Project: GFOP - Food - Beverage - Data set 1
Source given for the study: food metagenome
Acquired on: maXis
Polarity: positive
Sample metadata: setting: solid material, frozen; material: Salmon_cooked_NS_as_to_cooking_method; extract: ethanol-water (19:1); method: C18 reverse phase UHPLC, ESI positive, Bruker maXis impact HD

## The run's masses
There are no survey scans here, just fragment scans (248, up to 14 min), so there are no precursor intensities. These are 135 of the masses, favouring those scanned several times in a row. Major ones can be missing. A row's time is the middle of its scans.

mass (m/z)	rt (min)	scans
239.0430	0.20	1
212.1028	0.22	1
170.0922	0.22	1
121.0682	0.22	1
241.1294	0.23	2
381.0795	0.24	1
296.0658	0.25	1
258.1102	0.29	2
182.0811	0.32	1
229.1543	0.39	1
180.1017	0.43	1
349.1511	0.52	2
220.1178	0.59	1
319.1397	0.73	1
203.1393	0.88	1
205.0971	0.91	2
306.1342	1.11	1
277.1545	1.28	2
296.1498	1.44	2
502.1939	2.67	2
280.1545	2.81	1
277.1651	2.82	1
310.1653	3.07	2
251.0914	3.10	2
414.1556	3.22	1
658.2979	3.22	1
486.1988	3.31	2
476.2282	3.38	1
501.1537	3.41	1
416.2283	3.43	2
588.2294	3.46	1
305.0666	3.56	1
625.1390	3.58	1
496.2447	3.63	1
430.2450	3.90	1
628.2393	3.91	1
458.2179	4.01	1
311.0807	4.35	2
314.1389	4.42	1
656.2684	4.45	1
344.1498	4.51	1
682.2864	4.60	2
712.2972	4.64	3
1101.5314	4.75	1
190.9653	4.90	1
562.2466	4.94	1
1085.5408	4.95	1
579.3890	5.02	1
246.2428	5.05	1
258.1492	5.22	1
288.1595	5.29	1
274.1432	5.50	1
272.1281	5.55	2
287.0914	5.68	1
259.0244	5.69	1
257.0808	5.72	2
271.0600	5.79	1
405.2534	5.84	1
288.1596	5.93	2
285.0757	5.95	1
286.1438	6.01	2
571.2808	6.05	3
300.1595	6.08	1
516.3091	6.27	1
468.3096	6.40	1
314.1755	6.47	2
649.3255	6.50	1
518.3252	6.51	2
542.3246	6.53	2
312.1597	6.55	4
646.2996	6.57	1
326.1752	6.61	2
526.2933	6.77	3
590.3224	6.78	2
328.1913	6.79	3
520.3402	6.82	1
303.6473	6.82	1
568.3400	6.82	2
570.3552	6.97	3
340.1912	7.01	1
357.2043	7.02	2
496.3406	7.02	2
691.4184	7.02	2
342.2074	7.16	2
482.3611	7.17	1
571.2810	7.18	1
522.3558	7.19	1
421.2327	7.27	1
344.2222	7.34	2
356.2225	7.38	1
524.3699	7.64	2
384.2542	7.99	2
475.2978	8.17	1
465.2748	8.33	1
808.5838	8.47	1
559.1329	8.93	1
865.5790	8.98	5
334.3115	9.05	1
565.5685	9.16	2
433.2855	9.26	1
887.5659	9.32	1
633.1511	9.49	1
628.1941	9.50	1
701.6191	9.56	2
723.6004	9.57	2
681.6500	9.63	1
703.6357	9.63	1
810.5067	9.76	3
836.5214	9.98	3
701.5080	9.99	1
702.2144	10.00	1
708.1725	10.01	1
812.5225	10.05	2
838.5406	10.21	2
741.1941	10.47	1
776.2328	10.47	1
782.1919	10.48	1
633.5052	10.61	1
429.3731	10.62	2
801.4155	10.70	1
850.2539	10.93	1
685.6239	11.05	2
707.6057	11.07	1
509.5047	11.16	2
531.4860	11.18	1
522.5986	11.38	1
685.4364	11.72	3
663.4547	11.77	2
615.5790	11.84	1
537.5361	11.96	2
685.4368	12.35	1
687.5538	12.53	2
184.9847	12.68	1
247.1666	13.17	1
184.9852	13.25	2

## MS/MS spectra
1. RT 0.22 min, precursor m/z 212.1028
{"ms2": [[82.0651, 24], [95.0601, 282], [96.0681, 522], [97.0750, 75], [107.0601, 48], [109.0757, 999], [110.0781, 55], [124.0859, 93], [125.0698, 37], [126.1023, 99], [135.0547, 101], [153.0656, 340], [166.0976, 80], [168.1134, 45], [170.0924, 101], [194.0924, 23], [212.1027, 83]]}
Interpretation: [M+H]+ of C9H13N3O3, probably N-Acetyl-3-methylhistidine, CC(=O)NC(Cc1cncn1C)C(=O)O. Likely class: Carboxylic acids and derivatives.
Assigned peaks: m/z 95.0601 C5H7N2+ | m/z 97.0750 C5H9N2+ | m/z 107.0601 C6H7N2+ | m/z 109.0757 C6H9N2+ | m/z 124.0859 C6H10N3+ | m/z 126.1023 C6H12N3+ | m/z 135.0547 C7H7N2O+ | m/z 153.0656 C7H9N2O2+ | m/z 166.0976 C8H12N3O+ | m/z 168.1134 C8H14N3O+ | m/z 170.0924 C7H12N3O2+ | m/z 212.1027 precursor
Possible structures for C9H13N3O3 [M+H]+ (probability): N-Acetyl-3-methylhistidine, CC(=O)NC(Cc1cncn1C)C(=O)O: 78% | N-Acetyl-1-methyl-histidine, CC(=O)NC(Cc1cn(C)cn1)C(=O)O: 3% | other: 19%

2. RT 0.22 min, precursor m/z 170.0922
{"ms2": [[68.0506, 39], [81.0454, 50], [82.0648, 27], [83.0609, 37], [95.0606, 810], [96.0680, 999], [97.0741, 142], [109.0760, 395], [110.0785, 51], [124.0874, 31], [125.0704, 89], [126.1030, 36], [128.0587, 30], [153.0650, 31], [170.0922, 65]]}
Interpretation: Neutral formula C7H11N3O2 ([M+H]+); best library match 3-methylhistidine, SMILES Cn1cncc1CC(N)C(=O)O. Class: Carboxylic acids and derivatives.
Assigned peaks: m/z 81.0454 C4H5N2+ | m/z 82.0648 C5H8N+ | m/z 83.0609 C4H7N2+ | m/z 95.0606 C5H7N2+ | m/z 109.0760 C6H9N2+ | m/z 125.0704 C6H9N2O+ | m/z 126.1030 C6H12N3+ | m/z 153.0650 C7H9N2O2+ | m/z 170.0922 precursor

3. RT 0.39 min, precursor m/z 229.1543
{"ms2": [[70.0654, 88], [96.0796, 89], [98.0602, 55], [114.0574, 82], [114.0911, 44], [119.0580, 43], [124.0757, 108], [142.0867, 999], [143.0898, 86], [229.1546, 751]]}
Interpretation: Tentatively Tmap, CC(C(=O)N1CCCC1C(=O)[O-])[N+](C)(C)C (C11H21N2O3, [M]+).
Assigned peaks: m/z 70.0654 C4H8N+ | m/z 98.0602 C5H8NO+ | m/z 114.0911 C6H12NO+ | m/z 124.0757 C7H10NO+ | m/z 142.0867 C7H12NO2+ | m/z 229.1546 precursor
Possible structures (probability): Tmap, CC(C(=O)N1CCCC1C(=O)[O-])[N+](C)(C)C as [M]+: 69% | C[N+](C)(C)CCC(=O)N1CCCC1C(=O)O as [M]+ (in silico): 3% | other: 28%

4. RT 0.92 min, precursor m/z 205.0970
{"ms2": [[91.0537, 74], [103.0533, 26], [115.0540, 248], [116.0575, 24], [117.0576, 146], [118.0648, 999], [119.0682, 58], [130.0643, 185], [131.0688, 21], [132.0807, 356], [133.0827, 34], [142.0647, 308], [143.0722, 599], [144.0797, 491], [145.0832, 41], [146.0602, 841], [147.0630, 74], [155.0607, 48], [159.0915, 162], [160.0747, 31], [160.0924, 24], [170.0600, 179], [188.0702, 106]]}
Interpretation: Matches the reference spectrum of Tryptophan. Formula C11H12N2O2, ion [M+H]+, structure NC(Cc1c[nH]c2ccccc12)C(=O)O. Class: Organoheterocyclic compounds > Indoles and derivatives.
Assigned peaks: m/z 91.0537 C7H7+ | m/z 115.0540 C9H7+ | m/z 117.0576 C8H7N+• | m/z 118.0648 C8H8N+ | m/z 130.0643 C9H8N+ indolylmethyl (quinolinium) | m/z 132.0807 C9H10N+ | m/z 142.0647 C10H8N+ | m/z 143.0722 C10H9N+• | m/z 144.0797 C10H10N+ | m/z 146.0602 C9H8NO+ | m/z 159.0915 C10H11N2+ tryptophan immonium | m/z 170.0600 C11H8NO+ | m/z 188.0702 C11H10NO2+

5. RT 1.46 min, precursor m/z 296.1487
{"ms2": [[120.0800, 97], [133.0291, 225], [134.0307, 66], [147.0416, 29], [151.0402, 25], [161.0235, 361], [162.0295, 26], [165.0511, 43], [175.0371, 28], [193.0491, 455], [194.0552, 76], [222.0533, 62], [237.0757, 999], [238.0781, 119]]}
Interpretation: Tentatively COc1cc(C=CC(=O)OCC[N+](C)(C)C)cc(O)c1O (C15H22NO5, [M]+). Likely class: Cinnamic acids and derivatives.
Assigned peaks: m/z 120.0800 C8H10N+ | m/z 133.0291 C8H5O2+ | m/z 161.0235 C9H5O3+ | m/z 193.0491 C10H9O4+ | m/z 237.0757 C12H13O5+
Possible structures for C15H22NO5 [M]+ (probability): COc1cc(C=CC(=O)OCC[N+](C)(C)C)cc(O)c1O: 68% | other: 32%

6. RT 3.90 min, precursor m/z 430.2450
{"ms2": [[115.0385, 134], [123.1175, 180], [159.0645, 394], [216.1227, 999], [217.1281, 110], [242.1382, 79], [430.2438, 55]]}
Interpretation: [M+H]+ of C21H35NO8, probably COC(=O)CCC(=O)OCCN1C(C)(C)CC(OC(=O)CCC(=O)OC)CC1(C)C. Likely class: Carboxylic acids and derivatives.
Assigned peaks: m/z 115.0385 C5H7O3+ | m/z 123.1175 C9H15+ | m/z 159.0645 C7H11O4+ | m/z 216.1227 C10H18NO4+ | m/z 242.1382 C12H20NO4+ | m/z 430.2438 precursor
Possible structures for C21H35NO8 [M+H]+ (probability): COC(=O)CCC(=O)OCCN1C(C)(C)CC(OC(=O)CCC(=O)OC)CC1(C)C: 78% | other: 22%

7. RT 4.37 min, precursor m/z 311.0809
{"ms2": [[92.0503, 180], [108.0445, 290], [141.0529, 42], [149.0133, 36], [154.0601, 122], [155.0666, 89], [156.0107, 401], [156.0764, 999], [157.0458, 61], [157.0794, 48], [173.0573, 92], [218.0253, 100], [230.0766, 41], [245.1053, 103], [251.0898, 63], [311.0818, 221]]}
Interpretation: C12H14N4O4S, seen as [M+H]+. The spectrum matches Sulfadimethoxine, COc1cc(NS(=O)(=O)c2ccc(N)cc2)nc(OC)n1 (MSI level 2). Ambiguous: Sulfadoxine (COc1ncnc(NS(=O)(=O)c2ccc(N)cc2)c1OC) fits too. Class: Benzenoids / Benzene and substituted derivatives.
Assigned peaks: m/z 92.0503 C6H6N+ | m/z 108.0445 C6H6NO+ | m/z 154.0601 C6H8N3O2+ | m/z 156.0107 C6H6NO2S+ | m/z 156.0764 C6H10N3O2+ | m/z 218.0253 C9H6N4OS+• | m/z 311.0818 precursor

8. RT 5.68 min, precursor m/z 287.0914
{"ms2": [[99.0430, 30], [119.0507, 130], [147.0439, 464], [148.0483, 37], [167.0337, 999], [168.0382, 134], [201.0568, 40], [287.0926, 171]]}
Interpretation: Sakuranetin, C16H14O5, [M+H]+, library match (level 2). SMILES COc1cc(O)c2c(c1)OC(c1ccc(O)cc1)CC2=O. (Phenylpropanoids and polyketides / Flavonoids).
Assigned peaks: m/z 147.0439 C9H7O2+ | m/z 167.0337 C8H7O4+ | m/z 287.0926 precursor

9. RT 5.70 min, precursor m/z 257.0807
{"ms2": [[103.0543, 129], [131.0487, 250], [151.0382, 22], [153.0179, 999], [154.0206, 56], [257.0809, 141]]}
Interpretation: [M+H]+ of Pinocembrin (C15H12O4); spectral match. O=C1CC(c2ccccc2)Oc2cc(O)cc(O)c21. Class: Phenylpropanoids and polyketides / Flavonoids.
Assigned peaks: m/z 103.0543 C8H7+ | m/z 131.0487 C9H7O+ | m/z 151.0382 C8H7O3+ | m/z 153.0179 C7H5O4+ | m/z 257.0809 precursor

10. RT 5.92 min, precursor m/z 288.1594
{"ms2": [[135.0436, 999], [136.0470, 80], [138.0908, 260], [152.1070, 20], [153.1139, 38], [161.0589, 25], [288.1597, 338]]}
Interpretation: Neutral formula C17H21NO3 ([M+H]+); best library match Piperanine, SMILES O=C(C=CCCc1ccc2c(c1)OCO2)N1CCCCC1. Compound class: Organoheterocyclic compounds > Benzodioxoles.
Assigned peaks: m/z 135.0436 C8H7O2+ methylenedioxybenzyl or methoxybenzoyl | m/z 138.0908 C8H12NO+ | m/z 152.1070 C9H14NO+ | m/z 161.0589 C10H9O2+ | m/z 288.1597 precursor

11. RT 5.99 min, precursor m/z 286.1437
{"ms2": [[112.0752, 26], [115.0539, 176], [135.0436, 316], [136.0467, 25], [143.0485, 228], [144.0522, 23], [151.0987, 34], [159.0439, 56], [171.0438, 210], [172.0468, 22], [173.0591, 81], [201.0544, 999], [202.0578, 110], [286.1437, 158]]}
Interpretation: C17H19NO3, seen as [M+H]+. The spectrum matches Piperine, O=C(C=CC=Cc1ccc2c(c1)OCO2)N1CCCCC1 (MSI level 2). Class: Alkaloids and derivatives.
Assigned peaks: m/z 112.0752 C6H10NO+ | m/z 115.0539 C9H7+ | m/z 135.0436 C8H7O2+ | m/z 143.0485 C10H7O+ | m/z 159.0439 C10H7O2+ | m/z 171.0438 C11H7O2+ | m/z 173.0591 C11H9O2+ | m/z 201.0544 C12H9O3+ | m/z 286.1437 precursor

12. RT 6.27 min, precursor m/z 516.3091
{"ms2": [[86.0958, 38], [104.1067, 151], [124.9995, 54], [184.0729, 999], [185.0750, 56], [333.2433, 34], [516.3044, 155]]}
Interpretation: Level 3: LPC 18:4 | C26H46NO7P | [M+H]+.
Assigned peaks: m/z 104.1067 C5H14NO+ | m/z 124.9995 C2H6O4P+ | m/z 184.0729 C5H15NO4P+ | m/z 516.3044 precursor

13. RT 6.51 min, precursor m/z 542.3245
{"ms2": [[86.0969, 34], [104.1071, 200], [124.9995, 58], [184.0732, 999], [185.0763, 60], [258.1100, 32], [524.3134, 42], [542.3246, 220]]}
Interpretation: Level 3: LPC 20:5 | C28H48NO7P | [M+H]+.
Assigned peaks: m/z 104.1071 C5H14NO+ | m/z 124.9995 C2H6O4P+ | m/z 184.0732 C5H15NO4P+ | m/z 524.3134 C28H47NO6P+ | m/z 542.3246 precursor

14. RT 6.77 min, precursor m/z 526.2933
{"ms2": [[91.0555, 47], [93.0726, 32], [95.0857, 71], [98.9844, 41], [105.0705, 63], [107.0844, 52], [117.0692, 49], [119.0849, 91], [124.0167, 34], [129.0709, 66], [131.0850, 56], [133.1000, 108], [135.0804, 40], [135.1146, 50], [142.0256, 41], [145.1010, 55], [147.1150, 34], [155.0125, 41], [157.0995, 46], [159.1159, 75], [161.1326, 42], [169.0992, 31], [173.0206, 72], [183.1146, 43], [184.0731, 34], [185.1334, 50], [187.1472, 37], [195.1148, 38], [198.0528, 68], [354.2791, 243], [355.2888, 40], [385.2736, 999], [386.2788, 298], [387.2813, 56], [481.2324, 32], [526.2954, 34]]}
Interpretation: lysophosphatidylethanolamine; LPE 22:6; C27H44NO7P; [M+H]+. The chain is known only by its carbons and double bonds.
Assigned peaks: m/z 95.0857 C7H11+ | m/z 98.9844 H4O4P+ | m/z 105.0705 C8H9+ | m/z 107.0844 C8H11+ | m/z 117.0692 C9H9+ | m/z 119.0849 C9H11+ | m/z 131.0850 C10H11+ | m/z 133.1000 C10H13+ | m/z 135.0804 C9H11O+ | m/z 142.0256 C2H9NO4P+ | m/z 145.1010 C11H13+ | m/z 159.1159 C12H15+ | m/z 161.1326 C12H17+ | m/z 173.0206 C3H10O6P+ | m/z 183.1146 C7H20O3P+ | m/z 198.0528 C5H13NO5P+ | m/z 354.2791 C24H36NO+ | m/z 385.2736 C25H37O3+ | m/z 526.2954 precursor

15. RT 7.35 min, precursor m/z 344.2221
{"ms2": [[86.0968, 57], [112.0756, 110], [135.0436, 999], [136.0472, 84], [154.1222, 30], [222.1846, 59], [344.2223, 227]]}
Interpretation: Level 2: Piperolein B | C21H29NO3 | [M+H]+ | C(=Cc1ccc2c(c1)OCO2)CCCCCCC(=O)N1CCCCC1. Compound class: Organoheterocyclic compounds > Benzodioxoles.
Assigned peaks: m/z 86.0968 C5H12N+ | m/z 112.0756 C6H10NO+ | m/z 135.0436 C8H7O2+ | m/z 154.1222 C9H16NO+ | m/z 222.1846 C14H24NO+ | m/z 344.2223 precursor

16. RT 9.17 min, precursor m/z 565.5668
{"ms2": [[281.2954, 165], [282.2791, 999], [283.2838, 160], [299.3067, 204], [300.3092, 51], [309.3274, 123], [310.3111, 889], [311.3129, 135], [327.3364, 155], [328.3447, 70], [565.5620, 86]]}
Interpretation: Tentatively N-[2-(hexadecanoylamino)ethyl]octadecanamide, CCCCCCCCCCCCCCCCCC(=O)NCCNC(=O)CCCCCCCCCCCCCCC or a related isomer (C36H72N2O2, [M+H]+). Likely class: Fatty Acyls.
Assigned peaks: m/z 281.2954 C18H37N2+ | m/z 282.2791 C18H36NO+ | m/z 310.3111 C20H40NO+ | m/z 327.3364 C20H43N2O+ | m/z 565.5620 precursor
Possible structures for C36H72N2O2 [M+H]+ (probability): N-[2-(hexadecanoylamino)ethyl]octadecanamide, CCCCCCCCCCCCCCCCCC(=O)NCCNC(=O)CCCCCCCCCCCCCCC: 43% | other: 57%

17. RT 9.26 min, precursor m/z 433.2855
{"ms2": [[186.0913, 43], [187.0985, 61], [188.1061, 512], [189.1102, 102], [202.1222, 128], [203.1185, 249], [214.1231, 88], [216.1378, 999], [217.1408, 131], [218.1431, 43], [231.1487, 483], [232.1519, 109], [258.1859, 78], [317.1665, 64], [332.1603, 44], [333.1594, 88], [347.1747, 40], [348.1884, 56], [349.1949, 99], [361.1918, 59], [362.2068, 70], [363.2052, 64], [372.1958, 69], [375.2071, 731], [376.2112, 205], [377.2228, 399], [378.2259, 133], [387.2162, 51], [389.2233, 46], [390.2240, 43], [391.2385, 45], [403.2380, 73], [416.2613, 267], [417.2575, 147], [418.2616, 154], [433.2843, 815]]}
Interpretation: [M+H]+ of C28H36N2O2, probably CCOc1ccc2c(c1)C(C)=CC(C)(C)N2c1cc(OCC)cc2c1NC(C)(C)C=C2C. Likely class: Quinolines and derivatives.
Assigned peaks: m/z 186.0913 C12H12NO+ | m/z 188.1061 C12H14NO+ | m/z 202.1222 C13H16NO+ | m/z 203.1185 C12H15N2O+ | m/z 214.1231 C14H16NO+ | m/z 216.1378 C14H18NO+ | m/z 231.1487 C14H19N2O+ | m/z 333.1594 C21H21N2O2+ | m/z 347.1747 C22H23N2O2+ | m/z 361.1918 C23H25N2O2+ | m/z 363.2052 C23H27N2O2+ | m/z 375.2071 C24H27N2O2+ | m/z 377.2228 C24H29N2O2+ | m/z 389.2233 C25H29N2O2+ | m/z 391.2385 C25H31N2O2+ | m/z 403.2380 C26H31N2O2+ | m/z 418.2616 C27H34N2O2+• | m/z 433.2843 precursor
Possible structures for C28H36N2O2 [M+H]+ (probability): CCOc1ccc2c(c1)C(C)=CC(C)(C)N2c1cc(OCC)cc2c1NC(C)(C)C=C2C: 72% | other: 28%

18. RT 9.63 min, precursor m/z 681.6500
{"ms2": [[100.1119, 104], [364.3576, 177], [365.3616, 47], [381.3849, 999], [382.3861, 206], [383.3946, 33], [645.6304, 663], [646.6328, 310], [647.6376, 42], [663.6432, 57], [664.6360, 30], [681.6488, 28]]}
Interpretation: Tentatively CCCCCCC(O)CCCCCCCCCCC(=O)NCCCCCCNC(=O)CCCCCCCCCCC(O)CCCCCC or a related isomer (C42H84N2O4, [M+H]+). Likely class: Fatty Acyls.
Assigned peaks: m/z 100.1119 C6H14N+ | m/z 364.3576 C24H46NO+ | m/z 381.3849 C24H49N2O+ | m/z 645.6304 C42H81N2O2+ | m/z 681.6488 precursor

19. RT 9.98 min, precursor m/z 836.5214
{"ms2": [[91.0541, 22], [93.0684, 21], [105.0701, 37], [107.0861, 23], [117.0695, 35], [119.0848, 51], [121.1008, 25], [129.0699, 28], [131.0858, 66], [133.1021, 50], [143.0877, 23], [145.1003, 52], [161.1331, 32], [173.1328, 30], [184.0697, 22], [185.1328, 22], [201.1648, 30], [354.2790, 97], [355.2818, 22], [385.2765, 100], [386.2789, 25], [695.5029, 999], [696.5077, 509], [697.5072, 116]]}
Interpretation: Fragments are those of a phosphatidylethanolamine. Mass fits PE 44:12, C49H74NO8P, as [M+H]+.
Assigned peaks: m/z 119.0848 C9H11+ | m/z 131.0858 C10H11+ | m/z 145.1003 C11H13+ | m/z 354.2790 C24H36NO+ | m/z 385.2765 C28H35N+• | m/z 695.5029 C47H67O4+

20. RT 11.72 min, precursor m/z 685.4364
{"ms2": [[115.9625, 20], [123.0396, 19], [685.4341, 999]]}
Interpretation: Tentatively Tris(2,4-di-tert-butylphenyl)phosphate, CC(C)(C)c1ccc(OP(=O)(Oc2ccc(C(C)(C)C)cc2C(C)(C)C)Oc2ccc(C(C)(C)C)cc2C(C)(C)C)c(C(C)(C)C)c1 (C42H63O4P, [M+Na]+). Another ion of the same compound would help confirm this.

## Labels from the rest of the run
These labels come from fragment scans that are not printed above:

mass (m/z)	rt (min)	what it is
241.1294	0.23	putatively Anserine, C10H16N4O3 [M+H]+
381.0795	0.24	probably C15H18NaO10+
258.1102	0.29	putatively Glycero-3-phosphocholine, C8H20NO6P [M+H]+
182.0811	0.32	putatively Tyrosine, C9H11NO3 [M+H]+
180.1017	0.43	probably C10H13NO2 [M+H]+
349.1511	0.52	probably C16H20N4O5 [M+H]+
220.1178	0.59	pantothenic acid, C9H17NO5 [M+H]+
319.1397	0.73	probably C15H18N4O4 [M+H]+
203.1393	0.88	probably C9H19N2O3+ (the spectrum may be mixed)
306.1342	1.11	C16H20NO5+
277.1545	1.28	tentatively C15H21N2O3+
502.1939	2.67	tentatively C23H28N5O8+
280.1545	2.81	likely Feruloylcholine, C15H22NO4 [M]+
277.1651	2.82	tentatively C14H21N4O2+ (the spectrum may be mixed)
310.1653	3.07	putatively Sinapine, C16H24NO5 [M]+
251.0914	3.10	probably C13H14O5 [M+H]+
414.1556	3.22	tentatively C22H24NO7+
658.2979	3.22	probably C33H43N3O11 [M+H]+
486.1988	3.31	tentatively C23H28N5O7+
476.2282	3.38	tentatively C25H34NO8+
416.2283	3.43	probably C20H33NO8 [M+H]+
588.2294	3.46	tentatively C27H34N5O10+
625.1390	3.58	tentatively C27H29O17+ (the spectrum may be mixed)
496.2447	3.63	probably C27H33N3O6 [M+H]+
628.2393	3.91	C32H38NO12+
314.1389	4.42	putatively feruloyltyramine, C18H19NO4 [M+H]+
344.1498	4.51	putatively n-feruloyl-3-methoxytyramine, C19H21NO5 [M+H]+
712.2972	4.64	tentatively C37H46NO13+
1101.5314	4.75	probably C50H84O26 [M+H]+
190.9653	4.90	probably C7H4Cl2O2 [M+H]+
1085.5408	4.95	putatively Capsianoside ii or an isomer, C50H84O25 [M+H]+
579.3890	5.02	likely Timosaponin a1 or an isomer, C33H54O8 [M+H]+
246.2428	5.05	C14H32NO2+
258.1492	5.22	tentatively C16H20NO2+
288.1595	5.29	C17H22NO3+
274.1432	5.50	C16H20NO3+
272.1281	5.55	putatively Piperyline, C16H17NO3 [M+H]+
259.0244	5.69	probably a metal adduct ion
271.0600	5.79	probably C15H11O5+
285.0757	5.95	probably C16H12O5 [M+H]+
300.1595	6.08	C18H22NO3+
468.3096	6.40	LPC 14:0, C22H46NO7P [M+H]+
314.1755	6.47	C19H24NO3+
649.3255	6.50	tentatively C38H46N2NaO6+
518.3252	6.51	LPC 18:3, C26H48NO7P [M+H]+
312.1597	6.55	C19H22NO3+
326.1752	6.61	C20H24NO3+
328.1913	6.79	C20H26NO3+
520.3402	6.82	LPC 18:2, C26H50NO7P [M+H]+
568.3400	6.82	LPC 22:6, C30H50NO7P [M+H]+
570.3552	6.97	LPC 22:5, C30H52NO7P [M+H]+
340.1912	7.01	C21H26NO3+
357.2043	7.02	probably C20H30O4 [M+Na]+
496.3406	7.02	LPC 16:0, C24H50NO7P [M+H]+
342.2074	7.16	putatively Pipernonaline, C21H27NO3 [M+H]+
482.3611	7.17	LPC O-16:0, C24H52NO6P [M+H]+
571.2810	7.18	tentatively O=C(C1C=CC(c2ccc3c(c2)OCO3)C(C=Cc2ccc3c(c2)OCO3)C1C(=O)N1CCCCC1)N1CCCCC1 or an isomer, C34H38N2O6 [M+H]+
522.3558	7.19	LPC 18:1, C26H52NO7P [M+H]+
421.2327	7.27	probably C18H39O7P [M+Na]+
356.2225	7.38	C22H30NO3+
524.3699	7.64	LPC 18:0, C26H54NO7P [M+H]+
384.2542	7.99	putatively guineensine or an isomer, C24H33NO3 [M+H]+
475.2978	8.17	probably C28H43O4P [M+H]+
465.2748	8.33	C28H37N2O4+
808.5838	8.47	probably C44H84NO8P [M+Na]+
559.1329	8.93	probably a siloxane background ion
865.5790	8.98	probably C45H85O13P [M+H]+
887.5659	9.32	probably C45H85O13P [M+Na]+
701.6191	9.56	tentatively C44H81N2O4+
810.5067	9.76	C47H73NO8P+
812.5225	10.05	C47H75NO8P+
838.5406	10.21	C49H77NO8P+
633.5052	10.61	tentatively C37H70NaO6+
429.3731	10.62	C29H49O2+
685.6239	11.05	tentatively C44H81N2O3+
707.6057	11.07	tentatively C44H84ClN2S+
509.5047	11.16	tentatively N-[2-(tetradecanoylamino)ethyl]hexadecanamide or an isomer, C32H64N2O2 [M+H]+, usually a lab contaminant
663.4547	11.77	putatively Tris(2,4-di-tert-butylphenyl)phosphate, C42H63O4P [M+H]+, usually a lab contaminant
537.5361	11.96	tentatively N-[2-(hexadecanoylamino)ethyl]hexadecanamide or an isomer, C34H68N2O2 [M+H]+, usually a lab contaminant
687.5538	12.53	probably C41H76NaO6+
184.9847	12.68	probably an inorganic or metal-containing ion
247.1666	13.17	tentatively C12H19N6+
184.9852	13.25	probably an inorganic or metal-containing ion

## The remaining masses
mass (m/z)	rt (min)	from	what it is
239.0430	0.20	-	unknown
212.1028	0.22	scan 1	likely N-Acetyl-3-methylhistidine, C9H13N3O3 [M+H]+
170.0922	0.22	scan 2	putatively 3-methylhistidine, C7H11N3O2 [M+H]+
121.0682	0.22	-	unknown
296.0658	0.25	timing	probably [M+K]+ of the molecule that gives 258.1102 (putatively Glycero-3-phosphocholine)
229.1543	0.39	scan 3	tentatively Tmap, C11H21N2O3 [M]+
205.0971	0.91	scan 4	putatively Tryptophan, C11H12N2O2 [M+H]+
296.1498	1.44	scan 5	tentatively COc1cc(C=CC(=O)OCC[N+](C)(C)C)cc(O)c1O, C15H22NO5 [M]+
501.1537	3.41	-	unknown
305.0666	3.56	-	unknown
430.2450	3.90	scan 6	likely COC(=O)CCC(=O)OCCN1C(C)(C)CC(OC(=O)CCC(=O)OC)CC1(C)C, C21H35NO8 [M+H]+, usually a lab contaminant
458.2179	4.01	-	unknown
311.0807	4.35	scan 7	putatively Sulfadimethoxine or an isomer, C12H14N4O4S [M+H]+, often an added standard
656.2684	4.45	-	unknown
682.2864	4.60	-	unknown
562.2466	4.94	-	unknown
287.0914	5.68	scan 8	putatively Sakuranetin, C16H14O5 [M+H]+
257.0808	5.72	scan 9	putatively Pinocembrin, C15H12O4 [M+H]+
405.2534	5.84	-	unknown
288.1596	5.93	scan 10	putatively Piperanine, C17H21NO3 [M+H]+
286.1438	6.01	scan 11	putatively Piperine, C17H19NO3 [M+H]+
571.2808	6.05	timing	probably [2M+H]+ of the molecule that gives 286.1438 (putatively Piperine)
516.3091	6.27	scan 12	LPC 18:4, C26H46NO7P [M+H]+
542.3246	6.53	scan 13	LPC 20:5, C28H48NO7P [M+H]+
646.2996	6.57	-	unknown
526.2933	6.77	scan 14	LPE 22:6, C27H44NO7P [M+H]+
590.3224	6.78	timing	probably [M+Na]+ of the molecule that gives 568.3400 (LPC 22:6)
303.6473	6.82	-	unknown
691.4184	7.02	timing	probably [2M+Na]+ of the molecule that gives 357.2043 (C20H30O4)
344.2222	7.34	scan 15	putatively Piperolein B, C21H29NO3 [M+H]+
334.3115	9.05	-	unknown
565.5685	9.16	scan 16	tentatively N-[2-(hexadecanoylamino)ethyl]octadecanamide or an isomer, C36H72N2O2 [M+H]+, usually a lab contaminant
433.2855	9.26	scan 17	likely CCOc1ccc2c(c1)C(C)=CC(C)(C)N2c1cc(OCC)cc2c1NC(C)(C)C=C2C, C28H36N2O2 [M+H]+, usually a lab contaminant
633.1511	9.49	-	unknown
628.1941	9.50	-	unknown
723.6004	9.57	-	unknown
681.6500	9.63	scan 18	tentatively CCCCCCC(O)CCCCCCCCCCC(=O)NCCCCCCNC(=O)CCCCCCCCCCC(O)CCCCCC or an isomer, C42H84N2O4 [M+H]+, usually a lab contaminant
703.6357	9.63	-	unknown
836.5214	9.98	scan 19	PE 44:12, C49H74NO8P [M+H]+
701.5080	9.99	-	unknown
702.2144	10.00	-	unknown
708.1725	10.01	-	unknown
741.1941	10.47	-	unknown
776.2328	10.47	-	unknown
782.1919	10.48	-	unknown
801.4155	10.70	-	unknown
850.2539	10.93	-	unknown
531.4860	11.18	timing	probably [M+Na]+ of the molecule that gives 509.5047 (C32H64N2O2), usually a lab contaminant
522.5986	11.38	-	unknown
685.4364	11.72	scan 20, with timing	probably [M+Na]+ of the molecule that gives 663.4547 (putatively Tris(2,4-di-tert-butylphenyl)phosphate), usually a lab contaminant
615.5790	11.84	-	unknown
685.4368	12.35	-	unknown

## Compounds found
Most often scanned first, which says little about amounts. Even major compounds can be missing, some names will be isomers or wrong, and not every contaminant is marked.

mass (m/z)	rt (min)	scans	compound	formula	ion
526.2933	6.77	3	LPE 22:6	C27H44NO7P	[M+H]+
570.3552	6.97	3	LPC 22:5	C30H52NO7P	[M+H]+
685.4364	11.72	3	putatively Tris(2,4-di-tert-butylphenyl)phosphate, usually a lab contaminant	C42H63O4P	probably [M+Na]+
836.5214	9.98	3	PE 44:12	C49H74NO8P	[M+H]+
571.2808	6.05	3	putatively Piperine	C17H19NO3	probably [2M+H]+
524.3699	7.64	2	LPC 18:0	C26H54NO7P	[M+H]+
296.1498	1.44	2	tentatively COc1cc(C=CC(=O)OCC[N+](C)(C)C)cc(O)c1O	C15H22NO5	[M]+
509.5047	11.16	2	tentatively N-[2-(tetradecanoylamino)ethyl]hexadecanamide or an isomer, usually a lab contaminant	C32H64N2O2	[M+H]+
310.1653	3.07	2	putatively Sinapine	C16H24NO5	[M]+
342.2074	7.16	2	putatively Pipernonaline	C21H27NO3	[M+H]+
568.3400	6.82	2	LPC 22:6	C30H50NO7P	[M+H]+
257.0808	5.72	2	putatively Pinocembrin	C15H12O4	[M+H]+
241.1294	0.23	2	putatively Anserine	C10H16N4O3	[M+H]+
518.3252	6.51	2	LPC 18:3	C26H48NO7P	[M+H]+
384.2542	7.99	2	putatively guineensine or an isomer	C24H33NO3	[M+H]+
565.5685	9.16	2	tentatively N-[2-(hexadecanoylamino)ethyl]octadecanamide or an isomer, usually a lab contaminant	C36H72N2O2	[M+H]+
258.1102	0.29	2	putatively Glycero-3-phosphocholine	C8H20NO6P	[M+H]+
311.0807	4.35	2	putatively Sulfadimethoxine or an isomer, often an added standard	C12H14N4O4S	[M+H]+
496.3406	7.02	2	LPC 16:0	C24H50NO7P	[M+H]+
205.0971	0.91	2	putatively Tryptophan	C11H12N2O2	[M+H]+
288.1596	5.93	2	putatively Piperanine	C17H21NO3	[M+H]+
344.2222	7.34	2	putatively Piperolein B	C21H29NO3	[M+H]+
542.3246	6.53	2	LPC 20:5	C28H48NO7P	[M+H]+
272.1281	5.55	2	putatively Piperyline	C16H17NO3	[M+H]+
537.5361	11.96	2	tentatively N-[2-(hexadecanoylamino)ethyl]hexadecanamide or an isomer, usually a lab contaminant	C34H68N2O2	[M+H]+
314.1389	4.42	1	putatively feruloyltyramine	C18H19NO4	[M+H]+
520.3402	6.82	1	LPC 18:2	C26H50NO7P	[M+H]+
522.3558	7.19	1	LPC 18:1	C26H52NO7P	[M+H]+
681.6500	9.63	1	tentatively CCCCCCC(O)CCCCCCCCCCC(=O)NCCCCCCNC(=O)CCCCCCCCCCC(O)CCCCCC or an isomer, usually a lab contaminant	C42H84N2O4	[M+H]+
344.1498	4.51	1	putatively n-feruloyl-3-methoxytyramine	C19H21NO5	[M+H]+
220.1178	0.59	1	pantothenic acid	C9H17NO5	[M+H]+
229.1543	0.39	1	tentatively Tmap	C11H21N2O3	[M]+
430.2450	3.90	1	likely COC(=O)CCC(=O)OCCN1C(C)(C)CC(OC(=O)CCC(=O)OC)CC1(C)C, usually a lab contaminant	C21H35NO8	[M+H]+
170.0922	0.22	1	putatively 3-methylhistidine	C7H11N3O2	[M+H]+
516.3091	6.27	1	LPC 18:4	C26H46NO7P	[M+H]+
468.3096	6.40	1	LPC 14:0	C22H46NO7P	[M+H]+
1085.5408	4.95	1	putatively Capsianoside ii or an isomer	C50H84O25	[M+H]+
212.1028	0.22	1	likely N-Acetyl-3-methylhistidine	C9H13N3O3	[M+H]+
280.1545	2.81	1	likely Feruloylcholine	C15H22NO4	[M]+
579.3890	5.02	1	likely Timosaponin a1 or an isomer	C33H54O8	[M+H]+
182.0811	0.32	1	putatively Tyrosine	C9H11NO3	[M+H]+
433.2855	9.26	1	likely CCOc1ccc2c(c1)C(C)=CC(C)(C)N2c1cc(OCC)cc2c1NC(C)(C)C=C2C, usually a lab contaminant	C28H36N2O2	[M+H]+
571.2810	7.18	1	tentatively O=C(C1C=CC(c2ccc3c(c2)OCO3)C(C=Cc2ccc3c(c2)OCO3)C1C(=O)N1CCCCC1)N1CCCCC1 or an isomer	C34H38N2O6	[M+H]+
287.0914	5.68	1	putatively Sakuranetin	C16H14O5	[M+H]+
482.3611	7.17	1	LPC O-16:0	C24H52NO6P	[M+H]+